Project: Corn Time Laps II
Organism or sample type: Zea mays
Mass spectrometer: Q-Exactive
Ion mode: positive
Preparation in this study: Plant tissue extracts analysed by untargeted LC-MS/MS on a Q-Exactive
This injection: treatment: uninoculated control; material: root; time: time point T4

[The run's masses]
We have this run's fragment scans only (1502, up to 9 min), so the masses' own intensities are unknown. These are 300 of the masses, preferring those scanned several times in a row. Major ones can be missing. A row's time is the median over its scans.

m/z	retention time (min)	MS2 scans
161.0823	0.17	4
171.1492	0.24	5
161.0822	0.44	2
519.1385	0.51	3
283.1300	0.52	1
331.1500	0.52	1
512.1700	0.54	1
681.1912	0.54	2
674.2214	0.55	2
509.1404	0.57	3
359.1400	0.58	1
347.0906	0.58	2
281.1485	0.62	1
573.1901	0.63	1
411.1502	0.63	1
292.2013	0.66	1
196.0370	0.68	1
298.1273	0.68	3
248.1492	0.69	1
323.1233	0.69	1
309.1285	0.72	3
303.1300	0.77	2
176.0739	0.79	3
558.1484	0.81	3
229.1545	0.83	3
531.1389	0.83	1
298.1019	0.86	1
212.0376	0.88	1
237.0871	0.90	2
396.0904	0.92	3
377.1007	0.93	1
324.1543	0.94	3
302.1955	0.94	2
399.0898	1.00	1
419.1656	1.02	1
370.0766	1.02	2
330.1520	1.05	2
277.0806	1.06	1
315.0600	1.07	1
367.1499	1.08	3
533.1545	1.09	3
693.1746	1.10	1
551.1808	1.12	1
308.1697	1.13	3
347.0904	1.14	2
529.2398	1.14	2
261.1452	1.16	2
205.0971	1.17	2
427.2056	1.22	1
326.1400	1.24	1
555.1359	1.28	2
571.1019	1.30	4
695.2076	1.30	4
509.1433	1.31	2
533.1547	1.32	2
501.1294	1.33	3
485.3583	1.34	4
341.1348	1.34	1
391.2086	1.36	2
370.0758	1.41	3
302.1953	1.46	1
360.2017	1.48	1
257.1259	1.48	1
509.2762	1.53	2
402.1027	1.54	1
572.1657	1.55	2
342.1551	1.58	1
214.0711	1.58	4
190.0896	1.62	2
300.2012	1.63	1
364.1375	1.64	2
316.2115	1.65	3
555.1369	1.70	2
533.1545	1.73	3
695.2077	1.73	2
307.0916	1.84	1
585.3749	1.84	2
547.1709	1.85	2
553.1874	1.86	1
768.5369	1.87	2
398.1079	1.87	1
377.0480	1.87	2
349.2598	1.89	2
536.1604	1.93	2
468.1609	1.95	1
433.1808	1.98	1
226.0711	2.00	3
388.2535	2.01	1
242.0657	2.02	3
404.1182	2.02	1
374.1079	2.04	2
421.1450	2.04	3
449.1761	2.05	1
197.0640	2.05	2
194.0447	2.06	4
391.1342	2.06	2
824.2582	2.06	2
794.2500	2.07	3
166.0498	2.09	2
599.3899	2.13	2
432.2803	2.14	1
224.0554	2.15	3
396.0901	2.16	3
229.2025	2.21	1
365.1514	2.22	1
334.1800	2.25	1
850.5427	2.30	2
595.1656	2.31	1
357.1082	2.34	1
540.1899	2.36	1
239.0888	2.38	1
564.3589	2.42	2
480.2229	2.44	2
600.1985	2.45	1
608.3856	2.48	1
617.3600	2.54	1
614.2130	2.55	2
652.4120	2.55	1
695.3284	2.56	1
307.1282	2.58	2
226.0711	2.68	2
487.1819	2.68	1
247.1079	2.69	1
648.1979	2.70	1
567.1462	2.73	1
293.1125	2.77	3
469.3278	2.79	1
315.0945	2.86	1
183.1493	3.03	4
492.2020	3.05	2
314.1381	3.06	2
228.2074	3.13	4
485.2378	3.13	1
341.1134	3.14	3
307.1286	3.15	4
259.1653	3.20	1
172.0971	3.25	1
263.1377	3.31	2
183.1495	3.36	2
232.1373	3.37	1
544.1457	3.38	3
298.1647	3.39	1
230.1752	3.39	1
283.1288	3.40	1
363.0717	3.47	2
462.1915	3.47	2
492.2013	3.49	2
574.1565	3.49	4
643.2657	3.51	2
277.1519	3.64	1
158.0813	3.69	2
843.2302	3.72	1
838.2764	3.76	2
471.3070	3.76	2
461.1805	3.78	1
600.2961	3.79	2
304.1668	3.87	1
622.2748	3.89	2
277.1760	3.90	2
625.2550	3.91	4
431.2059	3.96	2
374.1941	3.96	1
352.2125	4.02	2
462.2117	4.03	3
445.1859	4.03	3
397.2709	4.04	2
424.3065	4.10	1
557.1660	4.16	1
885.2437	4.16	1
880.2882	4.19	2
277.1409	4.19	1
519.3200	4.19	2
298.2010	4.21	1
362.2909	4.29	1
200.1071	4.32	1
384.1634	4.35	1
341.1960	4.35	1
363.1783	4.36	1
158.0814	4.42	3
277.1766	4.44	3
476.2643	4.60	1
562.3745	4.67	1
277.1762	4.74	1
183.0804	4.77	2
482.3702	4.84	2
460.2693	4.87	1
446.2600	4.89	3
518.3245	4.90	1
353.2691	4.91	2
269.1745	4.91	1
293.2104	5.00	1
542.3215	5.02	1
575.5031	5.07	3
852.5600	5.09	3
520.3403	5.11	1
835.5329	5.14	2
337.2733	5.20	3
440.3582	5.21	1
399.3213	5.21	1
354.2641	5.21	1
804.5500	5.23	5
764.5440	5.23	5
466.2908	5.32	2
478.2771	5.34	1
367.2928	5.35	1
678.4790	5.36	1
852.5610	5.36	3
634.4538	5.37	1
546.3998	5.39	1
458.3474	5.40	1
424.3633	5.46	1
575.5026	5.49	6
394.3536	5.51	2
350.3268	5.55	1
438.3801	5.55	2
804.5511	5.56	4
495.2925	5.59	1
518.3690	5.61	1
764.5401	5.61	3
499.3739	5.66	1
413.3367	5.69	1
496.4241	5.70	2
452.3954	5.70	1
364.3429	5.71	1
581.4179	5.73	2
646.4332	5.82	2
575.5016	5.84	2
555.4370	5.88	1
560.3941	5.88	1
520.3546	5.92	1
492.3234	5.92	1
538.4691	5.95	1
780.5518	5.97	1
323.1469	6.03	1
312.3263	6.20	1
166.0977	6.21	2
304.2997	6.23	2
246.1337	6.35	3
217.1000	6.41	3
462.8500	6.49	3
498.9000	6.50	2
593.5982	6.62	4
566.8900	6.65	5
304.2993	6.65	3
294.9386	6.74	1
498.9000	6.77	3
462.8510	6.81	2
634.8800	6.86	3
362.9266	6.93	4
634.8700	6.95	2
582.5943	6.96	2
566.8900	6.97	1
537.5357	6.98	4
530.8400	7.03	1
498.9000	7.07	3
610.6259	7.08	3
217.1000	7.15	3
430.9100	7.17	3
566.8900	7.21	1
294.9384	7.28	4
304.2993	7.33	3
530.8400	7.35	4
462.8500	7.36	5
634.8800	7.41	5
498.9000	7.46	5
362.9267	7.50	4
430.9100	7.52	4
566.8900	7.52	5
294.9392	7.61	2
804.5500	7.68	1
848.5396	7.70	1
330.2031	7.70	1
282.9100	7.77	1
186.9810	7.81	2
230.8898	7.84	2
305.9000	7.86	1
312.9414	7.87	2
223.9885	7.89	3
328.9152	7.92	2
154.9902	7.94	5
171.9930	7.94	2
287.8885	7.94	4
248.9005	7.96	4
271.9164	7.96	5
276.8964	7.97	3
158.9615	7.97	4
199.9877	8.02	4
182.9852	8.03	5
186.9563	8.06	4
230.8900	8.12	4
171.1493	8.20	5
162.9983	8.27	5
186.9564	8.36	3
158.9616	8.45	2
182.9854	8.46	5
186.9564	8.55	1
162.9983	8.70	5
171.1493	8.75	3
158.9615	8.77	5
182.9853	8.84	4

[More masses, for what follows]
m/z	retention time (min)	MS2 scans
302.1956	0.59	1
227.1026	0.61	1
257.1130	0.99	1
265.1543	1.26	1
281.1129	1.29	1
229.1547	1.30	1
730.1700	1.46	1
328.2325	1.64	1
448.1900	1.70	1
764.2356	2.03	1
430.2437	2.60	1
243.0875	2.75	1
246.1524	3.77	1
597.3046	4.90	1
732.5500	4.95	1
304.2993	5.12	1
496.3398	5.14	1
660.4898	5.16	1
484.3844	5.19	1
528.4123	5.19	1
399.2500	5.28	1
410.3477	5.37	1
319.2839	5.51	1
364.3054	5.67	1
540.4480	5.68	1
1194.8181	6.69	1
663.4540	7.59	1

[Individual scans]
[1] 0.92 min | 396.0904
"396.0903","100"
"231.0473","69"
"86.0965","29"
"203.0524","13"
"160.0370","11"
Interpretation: [M+Na]+ of C15H19NO10; probably DIMBOA + O-Hex, COc1ccc2c(c1)OC(OC1OC(CO)C(O)C(O)C1O)C(=O)N2O or a near isomer. This scan alone may not settle the call. Confidence 0.80.
Assigned peaks: 86.0965 C5H12N+; 160.0370 C7H7NNaO2+; 203.0524 C6H12NaO6+; 231.0473 C7H12NaO7+; 396.0903 precursor

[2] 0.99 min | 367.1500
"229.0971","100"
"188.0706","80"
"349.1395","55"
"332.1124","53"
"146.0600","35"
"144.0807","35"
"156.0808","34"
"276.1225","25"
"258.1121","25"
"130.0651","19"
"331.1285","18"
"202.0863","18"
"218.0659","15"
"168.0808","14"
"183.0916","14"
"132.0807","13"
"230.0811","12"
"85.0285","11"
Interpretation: Formula C17H22N2O7, ion [M+H]+. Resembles 1-beta-D-Glucopyranosyl-L-tryptophan (NC(Cc1cn(C2OC(CO)C(O)C(O)C2O)c2ccccc12)C(=O)O) but not peak for peak; possibly an isomer. (Nucleosides, nucleotides, and analogues / Nucleoside and nucleotide analogues).
Assigned peaks: 85.0285 C4H5O2+; 130.0651 C9H8N+; 132.0807 C9H10N+; 144.0807 C10H10N+; 146.0600 C9H8NO+; 156.0808 C11H10N+; 168.0808 C12H10N+; 183.0916 C12H11N2+; 188.0706 C11H10NO2+; 202.0863 C12H12NO2+; 218.0659 C8H12NO6+; 229.0971 C13H13N2O2+; 230.0811 C13H12NO3+; 258.1121 C15H16NO3+; 276.1225 C15H18NO4+ (loss of C2H5NO3); 332.1124 C17H18NO6+ (loss of H2O + NH3)

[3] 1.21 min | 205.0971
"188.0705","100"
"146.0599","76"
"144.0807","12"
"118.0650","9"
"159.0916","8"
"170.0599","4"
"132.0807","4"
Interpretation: Putatively Tryptophan (C11H12N2O2, [M+H]+): NC(Cc1c[nH]c2ccccc12)C(=O)O Could also be O=C(O)CNCc1c[nH]c2ccccc12. Belongs to Organoheterocyclic compounds / Indoles and derivatives.
Assigned peaks: 118.0650 C8H8N+ (loss of C3H5NO2); 132.0807 C9H10N+ (loss of C2H3NO2); 144.0807 C10H10N+ (loss of CH3NO2); 146.0599 C9H8NO+ (loss of C2H5NO); 159.0916 C10H11N2+ (loss of CH2O2); 170.0599 C11H8NO+ (loss of H2O + NH3); 188.0705 C11H10NO2+ (loss of NH3)

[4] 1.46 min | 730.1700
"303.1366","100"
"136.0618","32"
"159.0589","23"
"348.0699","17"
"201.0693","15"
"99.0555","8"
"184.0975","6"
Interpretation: Likely 3'-dephospho-acetyl-coenzyme A, CC(=O)SCCNC(=O)CCNC(=O)C(O)C(C)(C)COP(=O)(O)OP(=O)(O)OCC1OC(n2cnc3c(N)ncnc32)C(O)C1O (C23H37N7O14P2S, [M+H]+). Confidence 0.71. Likely class: Fatty Acyls.
Structure candidates for C23H37N7O14P2S [M+H]+, most likely first: 3'-dephospho-acetyl-coenzyme A, CC(=O)SCCNC(=O)CCNC(=O)C(O)C(C)(C)COP(=O)(O)OP(=O)(O)OCC1OC(n2cnc3c(N)ncnc32)C(O)C1O, p=0.71; something else, p=0.29
Assigned peaks: 99.0555 C4H7N2O+; 136.0618 C5H6N5+ protonated adenine; 159.0589 C6H11N2OS+

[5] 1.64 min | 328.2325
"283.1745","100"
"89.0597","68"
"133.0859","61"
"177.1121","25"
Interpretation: Tentatively CCOCCOCCOCCOCCOCCOCCO (C14H30O7, [M+NH4]+). Confidence 0.63. Likely class: Organooxygen compounds.
Structure candidates for C14H30O7 [M+NH4]+, most likely first: CCOCCOCCOCCOCCOCCOCCO, p=0.63; something else, p=0.37
Assigned peaks: 89.0597 C4H9O2+; 133.0859 C6H13O3+; 177.1121 C8H17O4+; 283.1745 C12H27O7+ (loss of C2H7N)

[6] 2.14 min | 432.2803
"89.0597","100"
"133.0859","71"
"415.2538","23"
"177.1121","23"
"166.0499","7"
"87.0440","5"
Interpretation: Likely Nonaethylene glycol, OCCOCCOCCOCCOCCOCCOCCOCCOCCO (C18H38O10, [M+NH4]+). Confidence 0.88. Likely class: Organooxygen compounds.
Structure candidates for C18H38O10 [M+NH4]+, most likely first: Nonaethylene glycol, OCCOCCOCCOCCOCCOCCOCCOCCOCCO, p=0.88; something else, p=0.12
Assigned peaks: 87.0440 C4H7O2+; 89.0597 C4H9O2+ from *CCOCCO; 133.0859 C6H13O3+ from *CCOCCOCCO; 166.0499 C8H8NO3+; 177.1121 C8H17O4+ from *CCOCCOCCOCCO; 415.2538 C18H39O10+ (loss of NH3)

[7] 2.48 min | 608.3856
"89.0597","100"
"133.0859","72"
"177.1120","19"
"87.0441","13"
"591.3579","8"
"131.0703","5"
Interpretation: C26H54O14, [M+NH4]+: HO-PEG13-OH or an isomer (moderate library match). OCCOCCOCCOCCOCCOCCOCCOCCOCCOCCOCCOCCOCCO.
Assigned peaks: 87.0441 C4H7O2+; 89.0597 C4H9O2+; 133.0859 C6H13O3+; 177.1120 C8H17O4+

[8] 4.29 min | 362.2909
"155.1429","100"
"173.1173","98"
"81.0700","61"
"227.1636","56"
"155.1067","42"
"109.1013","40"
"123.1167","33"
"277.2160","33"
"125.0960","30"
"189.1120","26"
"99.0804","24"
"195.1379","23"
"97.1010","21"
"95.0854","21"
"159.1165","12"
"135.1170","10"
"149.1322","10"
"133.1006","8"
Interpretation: A weak lead: FA 19:1;O3, C19H36O5, [M+NH4]+. Confidence 0.69.
Assigned peaks: 81.0700 C6H9+; 95.0854 C7H11+; 97.1010 C7H13+; 99.0804 C6H11O+; 109.1013 C8H13+; 123.1167 C9H15+; 125.0960 C8H13O+; 133.1006 C10H13+; 135.1170 C10H15+; 149.1322 C11H17+; 155.1067 C9H15O2+; 155.1429 C10H19O+; 159.1165 C12H15+; 173.1173 C9H17O3+; 189.1120 C9H17O4+; 195.1379 C12H19O2+; 277.2160 C18H29O2+

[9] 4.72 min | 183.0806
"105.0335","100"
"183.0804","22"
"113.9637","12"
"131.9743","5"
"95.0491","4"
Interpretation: [M+H]+ of C13H10O: Benzophenone, O=C(c1ccccc1)c1ccccc1. Confidence 0.94. Likely class: Benzene and substituted derivatives.
Structure candidates for C13H10O [M+H]+, most likely first: Benzophenone, O=C(c1ccccc1)c1ccccc1, p=0.94; something else, p=0.06
Assigned peaks: 95.0491 C6H7O+ (loss of C7H4); 105.0335 C7H5O+ benzoyl; 183.0804 precursor

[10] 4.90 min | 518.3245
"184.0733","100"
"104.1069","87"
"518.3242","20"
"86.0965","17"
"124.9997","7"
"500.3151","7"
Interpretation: lysophosphatidylcholine; LPC 18:3; C26H48NO7P; [M+H]+.
Assigned peaks: 86.0965 C5H12N+; 104.1069 C5H14NO+; 124.9997 C2H6O4P+; 184.0733 C5H15NO4P+; 500.3151 C26H47NO6P+ (loss of H2O); 518.3242 precursor

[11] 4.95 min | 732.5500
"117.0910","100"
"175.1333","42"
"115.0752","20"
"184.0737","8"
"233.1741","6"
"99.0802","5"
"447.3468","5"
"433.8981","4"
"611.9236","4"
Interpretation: Likely PPG (12), CC(O)COC(C)COC(C)COC(C)COC(C)COC(C)COC(C)COC(C)COC(C)COC(C)COC(C)COC(C)CO (C36H74O13, [M+NH4]+). Confidence 0.88. Likely class: Organooxygen compounds.
Structure candidates for C36H74O13 [M+NH4]+, most likely first: PPG (12), CC(O)COC(C)COC(C)COC(C)COC(C)COC(C)COC(C)COC(C)COC(C)COC(C)COC(C)COC(C)CO, p=0.88; something else, p=0.12
Assigned peaks: 99.0802 C6H11O+; 115.0752 C6H11O2+; 117.0910 C6H13O2+; 175.1333 C9H19O3+; 233.1741 C12H25O4+

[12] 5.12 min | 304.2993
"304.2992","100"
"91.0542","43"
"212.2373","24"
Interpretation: Benzododecinium, CCCCCCCCCCCC[N+](C)(C)Cc1ccccc1 or a close isomer (C21H38N, [M]+). Confidence 0.97. Likely class: Benzene and substituted derivatives.
Assigned peaks: 91.0542 C7H7+; 212.2373 C14H30N+ (loss of C7H8); 304.2992 precursor

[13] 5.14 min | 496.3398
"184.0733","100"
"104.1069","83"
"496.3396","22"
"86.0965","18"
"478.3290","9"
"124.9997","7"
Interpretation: LPC 16:0, C24H50NO7P, [M+H]+; lysophosphatidylcholine by its class-specific fragments.
Assigned peaks: 86.0965 C5H12N+; 104.1069 C5H14NO+; 124.9997 C2H6O4P+; 184.0733 C5H15NO4P+; 478.3290 C24H49NO6P+ (loss of H2O); 496.3396 precursor

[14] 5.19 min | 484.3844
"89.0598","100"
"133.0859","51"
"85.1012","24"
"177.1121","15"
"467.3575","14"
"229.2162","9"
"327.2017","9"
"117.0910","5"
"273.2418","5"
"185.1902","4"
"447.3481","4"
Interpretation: Tentatively CCCCCCCCCCOCCOCCOCCOCCOCCOCCOCCO or a related isomer (C24H50O8, [M+NH4]+). Confidence 0.66. Likely class: Organooxygen compounds.
Assigned peaks: 85.1012 C6H13+; 89.0598 C4H9O2+; 117.0910 C6H13O2+; 133.0859 C6H13O3+; 177.1121 C8H17O4+; 185.1902 C12H25O+; 229.2162 C14H29O2+; 327.2017 C14H31O8+; 467.3575 C24H51O8+ (loss of NH3)

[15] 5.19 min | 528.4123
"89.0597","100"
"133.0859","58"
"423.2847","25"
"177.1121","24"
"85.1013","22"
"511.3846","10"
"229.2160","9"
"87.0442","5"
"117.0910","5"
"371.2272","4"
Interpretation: Tentatively CCCCCCCCCCOCCOCCOCCOCCOCCOCCOCCOCCO or a related isomer (C26H54O9, [M+NH4]+). Confidence 0.68. Likely class: Organooxygen compounds.
Assigned peaks: 85.1013 C6H13+; 87.0442 C4H7O2+; 89.0597 C4H9O2+; 117.0910 C6H13O2+; 133.0859 C6H13O3+; 177.1121 C8H17O4+; 229.2160 C14H29O2+; 371.2272 C16H35O9+; 511.3846 C26H55O9+ (loss of NH3)

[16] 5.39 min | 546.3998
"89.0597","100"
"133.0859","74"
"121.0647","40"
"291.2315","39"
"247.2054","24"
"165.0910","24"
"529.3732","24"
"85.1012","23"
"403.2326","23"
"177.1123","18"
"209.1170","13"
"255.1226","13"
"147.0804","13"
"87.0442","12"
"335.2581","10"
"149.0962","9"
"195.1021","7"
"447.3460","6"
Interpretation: Tentatively CCCCCCCCCc1ccc(OCCOCCOCCOCCOCCOCCOCCO)cc1 or a related isomer (C29H52O8, [M+NH4]+). Confidence 0.52. Likely class: Benzene and substituted derivatives.
Structure candidates for C29H52O8 [M+NH4]+, most likely first: CCCCCCCCCc1ccc(OCCOCCOCCOCCOCCOCCOCCO)cc1, p=0.22; CCCCCCC(C)(C)c1ccc(OCCOCCOCCOCCOCCOCCOCCO)cc1, p=0.18; something else, p=0.60
Assigned peaks: 85.1012 C6H13+; 87.0442 C4H7O2+; 121.0647 C8H9O+; 147.0804 C10H11O+; 149.0962 C10H13O+; 165.0910 C10H13O2+; 195.1021 C11H15O3+; 209.1170 C12H17O3+; 247.2054 C17H27O+; 255.1226 C13H19O5+; 291.2315 C19H31O2+; 403.2326 C20H35O8+; 447.3460 C28H47O4+; 529.3732 C29H53O8+ (loss of NH3)

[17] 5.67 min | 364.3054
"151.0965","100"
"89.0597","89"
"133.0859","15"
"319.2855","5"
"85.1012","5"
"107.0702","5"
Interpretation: Tentatively 2-[2-(2-dodecoxyethoxy)ethoxy]ethyl formate, CCCCCCCCCCCCOCCOCCOCCOC=O or a related isomer (C19H38O5, [M+NH4]+). Confidence 0.60.
Assigned peaks: 85.1012 C6H13+; 107.0702 C4H11O3+; 151.0965 C6H15O4+; 319.2855 C18H39O4+ (loss of CH3NO)

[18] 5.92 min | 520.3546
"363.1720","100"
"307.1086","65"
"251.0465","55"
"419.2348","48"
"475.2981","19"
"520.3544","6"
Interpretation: Tentatively bis(2,4-ditert-butylphenyl) ethyl phosphate, CCOP(=O)(Oc1ccc(C(C)(C)C)cc1C(C)(C)C)Oc1ccc(C(C)(C)C)cc1C(C)(C)C (C30H47O4P, [M+NH4]+). Confidence 0.65.
Structure candidates for C30H47O4P [M+NH4]+, most likely first: bis(2,4-ditert-butylphenyl) ethyl phosphate, CCOP(=O)(Oc1ccc(C(C)(C)C)cc1C(C)(C)C)Oc1ccc(C(C)(C)C)cc1C(C)(C)C, p=0.65; something else, p=0.35
Assigned peaks: 251.0465 C12H12O4P+; 307.1086 C16H20O4P+; 363.1720 C20H28O4P+; 419.2348 C24H36O4P+; 475.2981 C28H44O4P+ (loss of C2H7N); 520.3544 precursor

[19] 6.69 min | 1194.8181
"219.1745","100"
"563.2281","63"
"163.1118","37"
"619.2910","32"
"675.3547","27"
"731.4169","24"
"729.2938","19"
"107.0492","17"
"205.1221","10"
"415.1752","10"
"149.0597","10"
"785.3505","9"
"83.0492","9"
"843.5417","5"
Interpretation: Likely Antioxidant 1010, CC(C)(C)c1cc(CCC(=O)OCC(COC(=O)CCc2cc(C(C)(C)C)c(O)c(C(C)(C)C)c2)(COC(=O)CCc2cc(C(C)(C)C)c(O)c(C(C)(C)C)c2)COC(=O)CCc2cc(C(C)(C)C)c(O)c(C(C)(C)C)c2)cc(C(C)(C)C)c1O (C73H108O12, [M+NH4]+). Confidence 0.85.
Structure candidates for C73H108O12 [M+NH4]+, most likely first: Antioxidant 1010, CC(C)(C)c1cc(CCC(=O)OCC(COC(=O)CCc2cc(C(C)(C)C)c(O)c(C(C)(C)C)c2)(COC(=O)CCc2cc(C(C)(C)C)c(O)c(C(C)(C)C)c2)COC(=O)CCc2cc(C(C)(C)C)c(O)c(C(C)(C)C)c2)cc(C(C)(C)C)c1O, p=0.85; something else, p=0.15
Assigned peaks: 83.0492 C5H7O+; 107.0492 C7H7O+ hydroxybenzyl; 149.0597 C9H9O2+; 163.1118 C11H15O+; 205.1221 C13H17O2+; 219.1745 C15H23O+ from *Cc1cc(C(C)(C)C)c(O)c(C(C)(C)C)c1; 415.1752 C23H27O7+; 675.3547 C40H51O9+; 729.2938 C41H45O12+; 731.4169 C44H59O9+; 785.3505 C45H53O12+; 843.5417 C52H75O9+

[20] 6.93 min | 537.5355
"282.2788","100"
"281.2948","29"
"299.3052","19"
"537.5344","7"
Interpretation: [M+H]+ of C34H68N2O2; probably N-[2-(hexadecanoylamino)ethyl]hexadecanamide, CCCCCCCCCCCCCCCC(=O)NCCNC(=O)CCCCCCCCCCCCCCC or a near isomer. Confidence 0.73. Likely class: Fatty Acyls.
Assigned peaks: 281.2948 C18H37N2+; 282.2788 C18H36NO+; 299.3052 C18H39N2O+; 537.5344 precursor

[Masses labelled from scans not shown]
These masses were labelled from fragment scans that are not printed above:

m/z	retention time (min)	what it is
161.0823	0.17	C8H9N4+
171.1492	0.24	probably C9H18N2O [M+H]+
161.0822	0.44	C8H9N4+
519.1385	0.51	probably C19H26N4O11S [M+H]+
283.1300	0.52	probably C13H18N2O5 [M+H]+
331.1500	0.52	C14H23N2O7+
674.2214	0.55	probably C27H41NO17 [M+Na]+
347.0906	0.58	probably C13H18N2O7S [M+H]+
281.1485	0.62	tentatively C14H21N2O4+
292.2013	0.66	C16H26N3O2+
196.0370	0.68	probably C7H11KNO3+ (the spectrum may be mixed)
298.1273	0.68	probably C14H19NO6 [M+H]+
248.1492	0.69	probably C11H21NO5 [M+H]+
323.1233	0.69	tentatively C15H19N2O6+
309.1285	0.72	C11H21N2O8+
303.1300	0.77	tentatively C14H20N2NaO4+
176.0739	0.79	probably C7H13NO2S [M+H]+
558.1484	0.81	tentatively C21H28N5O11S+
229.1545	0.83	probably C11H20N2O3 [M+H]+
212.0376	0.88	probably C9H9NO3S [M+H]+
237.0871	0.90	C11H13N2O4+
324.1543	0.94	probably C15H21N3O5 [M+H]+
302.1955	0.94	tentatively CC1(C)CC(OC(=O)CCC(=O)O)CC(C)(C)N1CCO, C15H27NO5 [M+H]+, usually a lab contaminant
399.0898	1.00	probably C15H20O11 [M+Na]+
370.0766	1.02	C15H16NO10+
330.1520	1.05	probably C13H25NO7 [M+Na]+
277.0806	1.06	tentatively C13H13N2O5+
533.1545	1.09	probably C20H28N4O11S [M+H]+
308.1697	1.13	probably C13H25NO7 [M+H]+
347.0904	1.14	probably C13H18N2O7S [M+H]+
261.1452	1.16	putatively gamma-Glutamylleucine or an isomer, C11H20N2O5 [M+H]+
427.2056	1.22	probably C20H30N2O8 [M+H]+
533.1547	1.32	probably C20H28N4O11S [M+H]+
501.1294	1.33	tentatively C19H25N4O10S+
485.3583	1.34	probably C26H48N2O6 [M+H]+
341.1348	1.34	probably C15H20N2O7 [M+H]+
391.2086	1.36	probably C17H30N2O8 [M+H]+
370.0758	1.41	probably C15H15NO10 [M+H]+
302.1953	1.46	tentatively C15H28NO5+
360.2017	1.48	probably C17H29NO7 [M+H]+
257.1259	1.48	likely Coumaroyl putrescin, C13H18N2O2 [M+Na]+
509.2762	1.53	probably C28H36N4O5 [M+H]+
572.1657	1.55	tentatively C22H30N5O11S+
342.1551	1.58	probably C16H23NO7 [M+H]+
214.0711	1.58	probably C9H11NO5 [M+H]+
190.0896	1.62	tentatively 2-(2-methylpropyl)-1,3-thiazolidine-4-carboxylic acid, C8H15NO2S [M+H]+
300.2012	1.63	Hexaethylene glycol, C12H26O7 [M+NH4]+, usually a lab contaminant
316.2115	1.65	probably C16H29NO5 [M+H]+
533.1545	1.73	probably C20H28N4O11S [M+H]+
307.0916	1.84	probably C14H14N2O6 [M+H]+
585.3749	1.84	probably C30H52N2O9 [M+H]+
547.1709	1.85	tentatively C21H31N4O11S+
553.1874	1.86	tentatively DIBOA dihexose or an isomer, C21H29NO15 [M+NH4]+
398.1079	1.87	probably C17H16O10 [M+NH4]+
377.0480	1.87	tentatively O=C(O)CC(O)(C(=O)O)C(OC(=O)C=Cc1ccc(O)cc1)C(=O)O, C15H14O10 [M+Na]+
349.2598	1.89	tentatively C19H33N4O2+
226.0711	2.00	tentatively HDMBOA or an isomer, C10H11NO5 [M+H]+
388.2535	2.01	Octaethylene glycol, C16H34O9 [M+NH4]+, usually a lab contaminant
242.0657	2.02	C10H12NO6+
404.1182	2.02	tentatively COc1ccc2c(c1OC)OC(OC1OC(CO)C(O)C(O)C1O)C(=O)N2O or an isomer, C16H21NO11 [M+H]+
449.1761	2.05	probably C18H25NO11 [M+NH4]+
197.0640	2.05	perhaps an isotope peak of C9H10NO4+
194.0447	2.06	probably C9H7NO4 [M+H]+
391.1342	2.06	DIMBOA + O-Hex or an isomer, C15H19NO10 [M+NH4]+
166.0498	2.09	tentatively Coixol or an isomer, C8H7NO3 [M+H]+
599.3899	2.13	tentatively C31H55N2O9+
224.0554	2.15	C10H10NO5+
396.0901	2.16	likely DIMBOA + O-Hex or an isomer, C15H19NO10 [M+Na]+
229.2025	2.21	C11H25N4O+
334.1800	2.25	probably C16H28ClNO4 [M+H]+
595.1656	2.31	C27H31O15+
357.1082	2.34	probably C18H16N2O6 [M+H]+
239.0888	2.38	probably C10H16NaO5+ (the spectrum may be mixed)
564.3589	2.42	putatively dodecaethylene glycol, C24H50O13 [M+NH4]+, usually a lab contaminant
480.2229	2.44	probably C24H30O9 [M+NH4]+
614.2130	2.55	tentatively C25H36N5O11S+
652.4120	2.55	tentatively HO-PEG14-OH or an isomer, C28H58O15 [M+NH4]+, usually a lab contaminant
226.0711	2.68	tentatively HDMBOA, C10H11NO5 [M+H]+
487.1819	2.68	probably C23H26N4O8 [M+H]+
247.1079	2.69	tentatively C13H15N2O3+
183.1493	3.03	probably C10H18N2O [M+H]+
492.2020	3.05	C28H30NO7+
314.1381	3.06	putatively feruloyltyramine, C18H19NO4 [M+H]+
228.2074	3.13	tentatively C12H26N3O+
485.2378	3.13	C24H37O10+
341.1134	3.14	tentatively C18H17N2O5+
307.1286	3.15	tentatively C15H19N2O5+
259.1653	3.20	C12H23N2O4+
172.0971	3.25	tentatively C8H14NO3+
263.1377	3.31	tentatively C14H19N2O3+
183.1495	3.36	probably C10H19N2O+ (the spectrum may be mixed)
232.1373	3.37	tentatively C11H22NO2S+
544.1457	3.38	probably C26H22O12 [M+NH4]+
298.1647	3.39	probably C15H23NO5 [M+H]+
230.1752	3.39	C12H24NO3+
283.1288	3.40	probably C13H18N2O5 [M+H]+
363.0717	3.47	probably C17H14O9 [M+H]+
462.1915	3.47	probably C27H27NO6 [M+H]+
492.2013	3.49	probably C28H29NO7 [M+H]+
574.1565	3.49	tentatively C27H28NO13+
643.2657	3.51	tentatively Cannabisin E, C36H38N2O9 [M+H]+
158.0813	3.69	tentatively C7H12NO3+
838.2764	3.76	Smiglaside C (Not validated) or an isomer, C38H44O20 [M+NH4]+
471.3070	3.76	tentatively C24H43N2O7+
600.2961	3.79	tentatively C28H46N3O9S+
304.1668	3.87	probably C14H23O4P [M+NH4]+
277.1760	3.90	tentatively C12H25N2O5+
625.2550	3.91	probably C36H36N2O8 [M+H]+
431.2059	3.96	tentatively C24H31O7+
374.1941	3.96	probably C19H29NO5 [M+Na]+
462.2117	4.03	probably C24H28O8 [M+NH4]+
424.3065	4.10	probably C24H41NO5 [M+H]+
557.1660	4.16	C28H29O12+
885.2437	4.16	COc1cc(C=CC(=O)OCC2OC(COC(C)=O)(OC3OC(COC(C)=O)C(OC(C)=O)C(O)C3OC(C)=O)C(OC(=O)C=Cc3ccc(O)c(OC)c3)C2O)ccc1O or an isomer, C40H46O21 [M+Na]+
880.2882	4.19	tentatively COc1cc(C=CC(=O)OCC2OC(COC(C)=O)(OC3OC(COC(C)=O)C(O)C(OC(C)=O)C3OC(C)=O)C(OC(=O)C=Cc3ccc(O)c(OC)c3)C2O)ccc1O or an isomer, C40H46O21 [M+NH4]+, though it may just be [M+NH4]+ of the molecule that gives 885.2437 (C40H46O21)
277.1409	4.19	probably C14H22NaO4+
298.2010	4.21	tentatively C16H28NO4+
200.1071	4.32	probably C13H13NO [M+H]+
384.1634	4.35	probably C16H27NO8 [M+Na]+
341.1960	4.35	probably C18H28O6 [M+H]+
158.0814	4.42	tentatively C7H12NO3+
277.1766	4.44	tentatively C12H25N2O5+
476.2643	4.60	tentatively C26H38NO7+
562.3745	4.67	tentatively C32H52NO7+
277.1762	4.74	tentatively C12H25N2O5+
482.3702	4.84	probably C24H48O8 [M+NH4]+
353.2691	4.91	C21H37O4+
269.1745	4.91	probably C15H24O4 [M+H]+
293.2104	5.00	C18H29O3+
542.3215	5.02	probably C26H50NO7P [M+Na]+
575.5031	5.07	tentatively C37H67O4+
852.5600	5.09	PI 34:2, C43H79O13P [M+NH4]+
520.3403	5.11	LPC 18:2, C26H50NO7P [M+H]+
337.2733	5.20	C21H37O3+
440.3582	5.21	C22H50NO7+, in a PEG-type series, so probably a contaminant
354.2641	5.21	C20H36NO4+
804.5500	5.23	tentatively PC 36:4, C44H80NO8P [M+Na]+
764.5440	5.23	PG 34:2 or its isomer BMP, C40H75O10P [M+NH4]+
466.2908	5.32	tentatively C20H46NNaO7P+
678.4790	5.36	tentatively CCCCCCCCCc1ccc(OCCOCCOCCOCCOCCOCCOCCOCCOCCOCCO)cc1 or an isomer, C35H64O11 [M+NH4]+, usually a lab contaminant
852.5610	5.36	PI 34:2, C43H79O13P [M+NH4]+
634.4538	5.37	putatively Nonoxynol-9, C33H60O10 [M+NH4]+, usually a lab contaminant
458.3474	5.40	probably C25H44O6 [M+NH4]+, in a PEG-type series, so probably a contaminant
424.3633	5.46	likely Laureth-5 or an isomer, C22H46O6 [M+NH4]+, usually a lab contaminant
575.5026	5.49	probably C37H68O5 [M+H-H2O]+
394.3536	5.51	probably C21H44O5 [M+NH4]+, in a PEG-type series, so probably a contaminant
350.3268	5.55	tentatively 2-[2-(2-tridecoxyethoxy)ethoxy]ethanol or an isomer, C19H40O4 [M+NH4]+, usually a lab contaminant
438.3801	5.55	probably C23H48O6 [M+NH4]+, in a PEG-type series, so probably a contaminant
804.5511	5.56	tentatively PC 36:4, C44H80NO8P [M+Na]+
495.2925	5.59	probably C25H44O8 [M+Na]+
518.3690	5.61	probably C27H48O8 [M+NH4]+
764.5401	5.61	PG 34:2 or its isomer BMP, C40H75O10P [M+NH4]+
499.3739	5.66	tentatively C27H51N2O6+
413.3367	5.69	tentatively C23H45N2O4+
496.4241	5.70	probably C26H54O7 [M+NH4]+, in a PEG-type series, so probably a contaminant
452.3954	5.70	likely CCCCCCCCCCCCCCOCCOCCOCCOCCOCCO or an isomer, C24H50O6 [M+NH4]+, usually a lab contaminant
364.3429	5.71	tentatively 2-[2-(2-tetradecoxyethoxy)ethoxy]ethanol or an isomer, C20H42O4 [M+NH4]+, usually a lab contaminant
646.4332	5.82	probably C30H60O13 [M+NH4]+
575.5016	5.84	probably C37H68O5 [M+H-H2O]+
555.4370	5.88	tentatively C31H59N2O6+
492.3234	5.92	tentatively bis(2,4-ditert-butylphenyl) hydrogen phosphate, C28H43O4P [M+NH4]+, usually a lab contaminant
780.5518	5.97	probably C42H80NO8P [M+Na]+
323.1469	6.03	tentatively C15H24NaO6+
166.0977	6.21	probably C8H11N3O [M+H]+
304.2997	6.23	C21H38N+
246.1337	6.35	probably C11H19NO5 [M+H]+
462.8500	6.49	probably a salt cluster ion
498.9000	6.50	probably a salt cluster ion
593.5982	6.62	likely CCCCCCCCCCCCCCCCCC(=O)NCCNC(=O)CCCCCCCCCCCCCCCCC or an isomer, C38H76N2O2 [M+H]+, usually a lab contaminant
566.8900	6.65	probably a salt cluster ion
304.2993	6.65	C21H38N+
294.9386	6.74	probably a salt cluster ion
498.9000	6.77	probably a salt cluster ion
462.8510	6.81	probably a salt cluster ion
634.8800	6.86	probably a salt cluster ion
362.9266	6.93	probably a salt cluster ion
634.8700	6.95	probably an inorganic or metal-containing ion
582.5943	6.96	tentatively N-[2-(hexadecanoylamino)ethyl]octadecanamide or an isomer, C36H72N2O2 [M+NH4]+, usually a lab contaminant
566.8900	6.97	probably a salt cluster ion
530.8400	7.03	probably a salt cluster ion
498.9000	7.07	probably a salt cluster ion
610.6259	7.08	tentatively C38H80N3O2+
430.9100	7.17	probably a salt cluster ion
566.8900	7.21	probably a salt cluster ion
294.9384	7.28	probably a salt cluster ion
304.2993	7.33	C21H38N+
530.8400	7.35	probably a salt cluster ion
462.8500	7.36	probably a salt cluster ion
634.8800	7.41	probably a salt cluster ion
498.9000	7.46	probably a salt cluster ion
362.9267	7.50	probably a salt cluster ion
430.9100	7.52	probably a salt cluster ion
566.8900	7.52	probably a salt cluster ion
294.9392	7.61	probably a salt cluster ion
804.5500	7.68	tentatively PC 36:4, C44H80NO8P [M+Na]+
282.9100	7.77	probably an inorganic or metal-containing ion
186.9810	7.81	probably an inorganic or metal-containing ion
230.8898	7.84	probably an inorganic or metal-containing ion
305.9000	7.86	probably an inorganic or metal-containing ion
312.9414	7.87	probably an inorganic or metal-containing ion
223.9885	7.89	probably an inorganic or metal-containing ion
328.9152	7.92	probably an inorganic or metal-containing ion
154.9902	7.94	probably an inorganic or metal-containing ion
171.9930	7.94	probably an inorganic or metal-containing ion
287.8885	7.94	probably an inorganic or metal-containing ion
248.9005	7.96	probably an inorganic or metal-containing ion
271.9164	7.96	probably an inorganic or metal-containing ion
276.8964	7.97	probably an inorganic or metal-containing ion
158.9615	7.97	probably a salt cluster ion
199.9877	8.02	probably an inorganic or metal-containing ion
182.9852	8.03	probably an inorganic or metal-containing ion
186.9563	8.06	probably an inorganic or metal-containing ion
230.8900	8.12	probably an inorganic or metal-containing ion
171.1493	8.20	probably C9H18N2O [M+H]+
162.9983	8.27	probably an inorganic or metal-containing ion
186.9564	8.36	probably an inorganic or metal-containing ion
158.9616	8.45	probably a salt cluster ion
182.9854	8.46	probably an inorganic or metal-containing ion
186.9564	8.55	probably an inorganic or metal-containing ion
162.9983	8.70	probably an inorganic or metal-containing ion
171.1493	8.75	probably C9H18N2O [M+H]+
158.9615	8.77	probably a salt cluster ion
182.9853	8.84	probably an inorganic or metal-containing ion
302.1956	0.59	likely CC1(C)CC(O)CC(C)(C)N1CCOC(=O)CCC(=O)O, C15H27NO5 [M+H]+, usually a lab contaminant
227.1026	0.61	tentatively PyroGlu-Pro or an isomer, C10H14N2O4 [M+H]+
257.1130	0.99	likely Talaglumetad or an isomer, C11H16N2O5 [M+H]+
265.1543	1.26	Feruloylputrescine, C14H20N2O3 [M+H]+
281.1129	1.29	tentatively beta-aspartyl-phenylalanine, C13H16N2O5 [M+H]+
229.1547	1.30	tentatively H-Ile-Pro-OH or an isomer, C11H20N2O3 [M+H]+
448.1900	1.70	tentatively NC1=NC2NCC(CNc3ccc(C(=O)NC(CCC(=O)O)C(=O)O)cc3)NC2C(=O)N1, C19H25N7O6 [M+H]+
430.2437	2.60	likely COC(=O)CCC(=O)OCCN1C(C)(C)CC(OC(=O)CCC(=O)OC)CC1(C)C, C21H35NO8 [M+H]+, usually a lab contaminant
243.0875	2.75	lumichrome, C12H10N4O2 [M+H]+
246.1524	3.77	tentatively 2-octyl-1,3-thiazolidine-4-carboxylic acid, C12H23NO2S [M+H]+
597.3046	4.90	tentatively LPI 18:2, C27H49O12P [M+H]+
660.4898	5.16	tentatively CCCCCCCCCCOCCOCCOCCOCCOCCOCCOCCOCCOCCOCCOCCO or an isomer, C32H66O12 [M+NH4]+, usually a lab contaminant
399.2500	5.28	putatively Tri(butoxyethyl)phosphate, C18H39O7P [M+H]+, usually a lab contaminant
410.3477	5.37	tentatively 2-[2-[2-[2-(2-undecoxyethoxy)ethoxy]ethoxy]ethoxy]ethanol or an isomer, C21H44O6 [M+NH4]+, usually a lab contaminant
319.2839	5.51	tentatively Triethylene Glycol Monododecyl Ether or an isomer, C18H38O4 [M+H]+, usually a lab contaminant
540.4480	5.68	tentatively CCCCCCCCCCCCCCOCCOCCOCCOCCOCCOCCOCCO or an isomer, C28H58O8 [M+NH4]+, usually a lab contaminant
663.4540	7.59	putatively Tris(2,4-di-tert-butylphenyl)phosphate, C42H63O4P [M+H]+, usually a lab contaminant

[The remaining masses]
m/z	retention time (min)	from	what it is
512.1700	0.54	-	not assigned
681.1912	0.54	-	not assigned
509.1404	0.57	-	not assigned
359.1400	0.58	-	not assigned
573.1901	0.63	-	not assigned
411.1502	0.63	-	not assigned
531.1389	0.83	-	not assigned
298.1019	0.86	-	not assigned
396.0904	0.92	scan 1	likely DIMBOA + O-Hex or an isomer, C15H19NO10 [M+Na]+
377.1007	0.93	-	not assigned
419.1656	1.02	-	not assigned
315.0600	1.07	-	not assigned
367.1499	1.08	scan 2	tentatively 1-beta-D-Glucopyranosyl-L-tryptophan or an isomer, C17H22N2O7 [M+H]+
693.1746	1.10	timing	probably [2M+H]+ of the molecule that gives 347.0904 (C13H18N2O7S)
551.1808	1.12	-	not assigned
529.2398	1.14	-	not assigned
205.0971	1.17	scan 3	putatively Tryptophan or an isomer, C11H12N2O2 [M+H]+
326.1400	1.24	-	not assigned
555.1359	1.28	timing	probably [M+Na]+ of the molecule that gives 533.1547 (C20H28N4O11S)
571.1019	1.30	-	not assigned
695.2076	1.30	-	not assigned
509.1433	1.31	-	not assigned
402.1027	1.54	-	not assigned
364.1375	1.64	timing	probably [M+Na]+ of the molecule that gives 342.1551 (C16H23NO7)
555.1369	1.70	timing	probably [M+Na]+ of the molecule that gives 533.1545 (C20H28N4O11S)
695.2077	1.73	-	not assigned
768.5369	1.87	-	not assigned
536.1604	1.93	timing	probably [M+H]+ of the molecule that gives 553.1874 (tentatively DIBOA dihexose or an isomer)
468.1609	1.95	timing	probably [2M+NH4]+ of the molecule that gives 226.0711 (tentatively HDMBOA or an isomer)
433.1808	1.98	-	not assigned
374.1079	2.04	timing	probably [M+H]+ of the molecule that gives 391.1342 (DIMBOA + O-Hex or an isomer)
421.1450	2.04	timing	probably [M+NH4]+ of the molecule that gives 404.1182 (C16H21NO11)
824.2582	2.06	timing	probably [2M+NH4]+ of the molecule that gives 404.1182 (C16H21NO11)
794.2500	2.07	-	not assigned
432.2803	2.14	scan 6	likely Nonaethylene glycol, C18H38O10 [M+NH4]+, usually a lab contaminant
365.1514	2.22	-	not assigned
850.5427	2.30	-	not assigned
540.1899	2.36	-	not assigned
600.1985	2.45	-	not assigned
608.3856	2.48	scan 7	tentatively HO-PEG13-OH or an isomer, C26H54O14 [M+NH4]+, usually a lab contaminant
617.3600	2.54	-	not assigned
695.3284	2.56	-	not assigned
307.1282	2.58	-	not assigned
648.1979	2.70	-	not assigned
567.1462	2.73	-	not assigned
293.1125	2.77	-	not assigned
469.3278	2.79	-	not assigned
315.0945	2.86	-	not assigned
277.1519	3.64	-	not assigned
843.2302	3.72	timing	probably [M+Na]+ of the molecule that gives 838.2764 (Smiglaside C (Not validated) or an isomer)
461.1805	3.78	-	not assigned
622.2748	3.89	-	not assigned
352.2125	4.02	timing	probably [M+H]+ of the molecule that gives 374.1941 (C19H29NO5)
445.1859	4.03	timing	probably [M+H]+ of the molecule that gives 462.2117 (C24H28O8)
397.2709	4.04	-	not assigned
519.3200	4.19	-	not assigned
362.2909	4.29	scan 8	tentatively FA 19:1;O3, C19H36O5 [M+NH4]+
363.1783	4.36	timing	probably [M+Na]+ of the molecule that gives 341.1960 (C18H28O6)
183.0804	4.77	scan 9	Benzophenone, C13H10O [M+H]+, usually a lab contaminant
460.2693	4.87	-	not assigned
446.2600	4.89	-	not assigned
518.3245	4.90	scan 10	LPC 18:3, C26H48NO7P [M+H]+
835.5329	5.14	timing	probably [M+H]+ of the molecule that gives 852.5600 (PI 34:2)
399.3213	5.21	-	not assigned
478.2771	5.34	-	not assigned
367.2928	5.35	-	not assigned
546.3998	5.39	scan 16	tentatively CCCCCCCCCc1ccc(OCCOCCOCCOCCOCCOCCOCCO)cc1 or an isomer, C29H52O8 [M+NH4]+, usually a lab contaminant
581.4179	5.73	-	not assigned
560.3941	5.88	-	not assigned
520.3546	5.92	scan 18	tentatively bis(2,4-ditert-butylphenyl) ethyl phosphate, C30H47O4P [M+NH4]+, usually a lab contaminant
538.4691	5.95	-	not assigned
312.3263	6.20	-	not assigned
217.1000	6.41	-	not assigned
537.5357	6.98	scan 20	likely N-[2-(hexadecanoylamino)ethyl]hexadecanamide or an isomer, C34H68N2O2 [M+H]+, usually a lab contaminant
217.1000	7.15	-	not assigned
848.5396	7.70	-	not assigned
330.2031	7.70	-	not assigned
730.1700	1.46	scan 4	likely 3'-dephospho-acetyl-coenzyme A, C23H37N7O14P2S [M+H]+
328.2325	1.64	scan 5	tentatively CCOCCOCCOCCOCCOCCOCCO, C14H30O7 [M+NH4]+, usually a lab contaminant
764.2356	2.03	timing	probably [2M+NH4]+ of the molecule that gives 391.1342 (DIMBOA + O-Hex or an isomer)
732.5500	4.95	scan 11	likely PPG (12), C36H74O13 [M+NH4]+, usually a lab contaminant
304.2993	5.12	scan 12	Benzododecinium or an isomer, C21H38N [M]+, usually a lab contaminant
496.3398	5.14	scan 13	LPC 16:0, C24H50NO7P [M+H]+
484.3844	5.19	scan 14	tentatively CCCCCCCCCCOCCOCCOCCOCCOCCOCCOCCO or an isomer, C24H50O8 [M+NH4]+, usually a lab contaminant
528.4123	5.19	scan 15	tentatively CCCCCCCCCCOCCOCCOCCOCCOCCOCCOCCOCCO or an isomer, C26H54O9 [M+NH4]+, usually a lab contaminant
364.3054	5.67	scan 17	tentatively 2-[2-(2-dodecoxyethoxy)ethoxy]ethyl formate or an isomer, C19H38O5 [M+NH4]+, usually a lab contaminant
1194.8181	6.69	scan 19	likely Antioxidant 1010, C73H108O12 [M+NH4]+, usually a lab contaminant

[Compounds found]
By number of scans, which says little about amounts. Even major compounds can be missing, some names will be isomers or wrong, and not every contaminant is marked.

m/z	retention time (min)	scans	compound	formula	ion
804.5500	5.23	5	tentatively PC 36:4	C44H80NO8P	[M+Na]+
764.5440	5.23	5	PG 34:2 or its isomer BMP	C40H75O10P	[M+NH4]+
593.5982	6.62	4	likely CCCCCCCCCCCCCCCCCC(=O)NCCNC(=O)CCCCCCCCCCCCCCCCC or an isomer, usually a lab contaminant	C38H76N2O2	[M+H]+
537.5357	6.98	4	likely N-[2-(hexadecanoylamino)ethyl]hexadecanamide or an isomer, usually a lab contaminant	C34H68N2O2	[M+H]+
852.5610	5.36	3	PI 34:2	C43H79O13P	[M+NH4]+
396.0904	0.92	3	likely DIMBOA + O-Hex or an isomer	C15H19NO10	[M+Na]+
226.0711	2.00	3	tentatively HDMBOA or an isomer	C10H11NO5	[M+H]+
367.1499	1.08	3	tentatively 1-beta-D-Glucopyranosyl-L-tryptophan or an isomer	C17H22N2O7	[M+H]+
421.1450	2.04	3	tentatively COc1ccc2c(c1OC)OC(OC1OC(CO)C(O)C(O)C1O)C(=O)N2O or an isomer	C16H21NO11	probably [M+NH4]+
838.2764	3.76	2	Smiglaside C (Not validated) or an isomer	C38H44O20	[M+NH4]+
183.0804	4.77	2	Benzophenone, usually a lab contaminant	C13H10O	[M+H]+
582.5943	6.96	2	tentatively N-[2-(hexadecanoylamino)ethyl]octadecanamide or an isomer, usually a lab contaminant	C36H72N2O2	[M+NH4]+
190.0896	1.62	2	tentatively 2-(2-methylpropyl)-1,3-thiazolidine-4-carboxylic acid	C8H15NO2S	[M+H]+
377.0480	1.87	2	tentatively O=C(O)CC(O)(C(=O)O)C(OC(=O)C=Cc1ccc(O)cc1)C(=O)O	C15H14O10	[M+Na]+
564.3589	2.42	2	putatively dodecaethylene glycol, usually a lab contaminant	C24H50O13	[M+NH4]+
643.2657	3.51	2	tentatively Cannabisin E	C36H38N2O9	[M+H]+
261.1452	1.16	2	putatively gamma-Glutamylleucine or an isomer	C11H20N2O5	[M+H]+
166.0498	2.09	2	tentatively Coixol or an isomer	C8H7NO3	[M+H]+
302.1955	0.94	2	tentatively CC1(C)CC(OC(=O)CCC(=O)O)CC(C)(C)N1CCO, usually a lab contaminant	C15H27NO5	[M+H]+
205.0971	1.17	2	putatively Tryptophan or an isomer	C11H12N2O2	[M+H]+
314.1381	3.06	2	putatively feruloyltyramine	C18H19NO4	[M+H]+
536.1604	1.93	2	tentatively DIBOA dihexose or an isomer	C21H29NO15	probably [M+H]+
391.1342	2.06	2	DIMBOA + O-Hex or an isomer	C15H19NO10	[M+NH4]+
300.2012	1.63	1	Hexaethylene glycol, usually a lab contaminant	C12H26O7	[M+NH4]+
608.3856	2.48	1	tentatively HO-PEG13-OH or an isomer, usually a lab contaminant	C26H54O14	[M+NH4]+
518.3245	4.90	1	LPC 18:3	C26H48NO7P	[M+H]+
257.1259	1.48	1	likely Coumaroyl putrescin	C13H18N2O2	[M+Na]+
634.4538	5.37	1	putatively Nonoxynol-9, usually a lab contaminant	C33H60O10	[M+NH4]+
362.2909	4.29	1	tentatively FA 19:1;O3	C19H36O5	[M+NH4]+
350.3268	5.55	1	tentatively 2-[2-(2-tridecoxyethoxy)ethoxy]ethanol or an isomer, usually a lab contaminant	C19H40O4	[M+NH4]+
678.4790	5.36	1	tentatively CCCCCCCCCc1ccc(OCCOCCOCCOCCOCCOCCOCCOCCOCCOCCO)cc1 or an isomer, usually a lab contaminant	C35H64O11	[M+NH4]+
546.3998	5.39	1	tentatively CCCCCCCCCc1ccc(OCCOCCOCCOCCOCCOCCOCCO)cc1 or an isomer, usually a lab contaminant	C29H52O8	[M+NH4]+
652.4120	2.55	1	tentatively HO-PEG14-OH or an isomer, usually a lab contaminant	C28H58O15	[M+NH4]+
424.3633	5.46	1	likely Laureth-5 or an isomer, usually a lab contaminant	C22H46O6	[M+NH4]+
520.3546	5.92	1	tentatively bis(2,4-ditert-butylphenyl) ethyl phosphate, usually a lab contaminant	C30H47O4P	[M+NH4]+
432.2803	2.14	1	likely Nonaethylene glycol, usually a lab contaminant	C18H38O10	[M+NH4]+
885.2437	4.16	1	COc1cc(C=CC(=O)OCC2OC(COC(C)=O)(OC3OC(COC(C)=O)C(OC(C)=O)C(O)C3OC(C)=O)C(OC(=O)C=Cc3ccc(O)c(OC)c3)C2O)ccc1O or an isomer	C40H46O21	[M+Na]+
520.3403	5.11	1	LPC 18:2	C26H50NO7P	[M+H]+
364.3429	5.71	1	tentatively 2-[2-(2-tetradecoxyethoxy)ethoxy]ethanol or an isomer, usually a lab contaminant	C20H42O4	[M+NH4]+
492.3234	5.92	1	tentatively bis(2,4-ditert-butylphenyl) hydrogen phosphate, usually a lab contaminant	C28H43O4P	[M+NH4]+
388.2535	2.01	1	Octaethylene glycol, usually a lab contaminant	C16H34O9	[M+NH4]+
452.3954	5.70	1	likely CCCCCCCCCCCCCCOCCOCCOCCOCCOCCO or an isomer, usually a lab contaminant	C24H50O6	[M+NH4]+
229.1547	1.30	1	tentatively H-Ile-Pro-OH or an isomer	C11H20N2O3	[M+H]+
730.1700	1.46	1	likely 3'-dephospho-acetyl-coenzyme A	C23H37N7O14P2S	[M+H]+
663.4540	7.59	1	putatively Tris(2,4-di-tert-butylphenyl)phosphate, usually a lab contaminant	C42H63O4P	[M+H]+
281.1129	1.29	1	tentatively beta-aspartyl-phenylalanine	C13H16N2O5	[M+H]+
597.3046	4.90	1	tentatively LPI 18:2	C27H49O12P	[M+H]+
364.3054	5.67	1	tentatively 2-[2-(2-dodecoxyethoxy)ethoxy]ethyl formate or an isomer, usually a lab contaminant	C19H38O5	[M+NH4]+
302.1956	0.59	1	likely CC1(C)CC(O)CC(C)(C)N1CCOC(=O)CCC(=O)O, usually a lab contaminant	C15H27NO5	[M+H]+
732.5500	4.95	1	likely PPG (12), usually a lab contaminant	C36H74O13	[M+NH4]+
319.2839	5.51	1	tentatively Triethylene Glycol Monododecyl Ether or an isomer, usually a lab contaminant	C18H38O4	[M+H]+
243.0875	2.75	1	lumichrome	C12H10N4O2	[M+H]+
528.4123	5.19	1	tentatively CCCCCCCCCCOCCOCCOCCOCCOCCOCCOCCOCCO or an isomer, usually a lab contaminant	C26H54O9	[M+NH4]+
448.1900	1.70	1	tentatively NC1=NC2NCC(CNc3ccc(C(=O)NC(CCC(=O)O)C(=O)O)cc3)NC2C(=O)N1	C19H25N7O6	[M+H]+
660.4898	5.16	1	tentatively CCCCCCCCCCOCCOCCOCCOCCOCCOCCOCCOCCOCCOCCOCCO or an isomer, usually a lab contaminant	C32H66O12	[M+NH4]+
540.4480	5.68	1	tentatively CCCCCCCCCCCCCCOCCOCCOCCOCCOCCOCCOCCO or an isomer, usually a lab contaminant	C28H58O8	[M+NH4]+
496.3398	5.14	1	LPC 16:0	C24H50NO7P	[M+H]+
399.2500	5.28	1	putatively Tri(butoxyethyl)phosphate, usually a lab contaminant	C18H39O7P	[M+H]+
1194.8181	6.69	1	likely Antioxidant 1010, usually a lab contaminant	C73H108O12	[M+NH4]+
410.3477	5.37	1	tentatively 2-[2-[2-[2-(2-undecoxyethoxy)ethoxy]ethoxy]ethoxy]ethanol or an isomer, usually a lab contaminant	C21H44O6	[M+NH4]+
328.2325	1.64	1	tentatively CCOCCOCCOCCOCCOCCOCCO, usually a lab contaminant	C14H30O7	[M+NH4]+
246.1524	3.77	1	tentatively 2-octyl-1,3-thiazolidine-4-carboxylic acid	C12H23NO2S	[M+H]+
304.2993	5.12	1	Benzododecinium or an isomer, usually a lab contaminant	C21H38N	[M]+
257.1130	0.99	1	likely Talaglumetad or an isomer	C11H16N2O5	[M+H]+
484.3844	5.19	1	tentatively CCCCCCCCCCOCCOCCOCCOCCOCCOCCOCCO or an isomer, usually a lab contaminant	C24H50O8	[M+NH4]+
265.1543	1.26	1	Feruloylputrescine	C14H20N2O3	[M+H]+
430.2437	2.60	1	likely COC(=O)CCC(=O)OCCN1C(C)(C)CC(OC(=O)CCC(=O)OC)CC1(C)C, usually a lab contaminant	C21H35NO8	[M+H]+
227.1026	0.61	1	tentatively PyroGlu-Pro or an isomer	C10H14N2O4	[M+H]+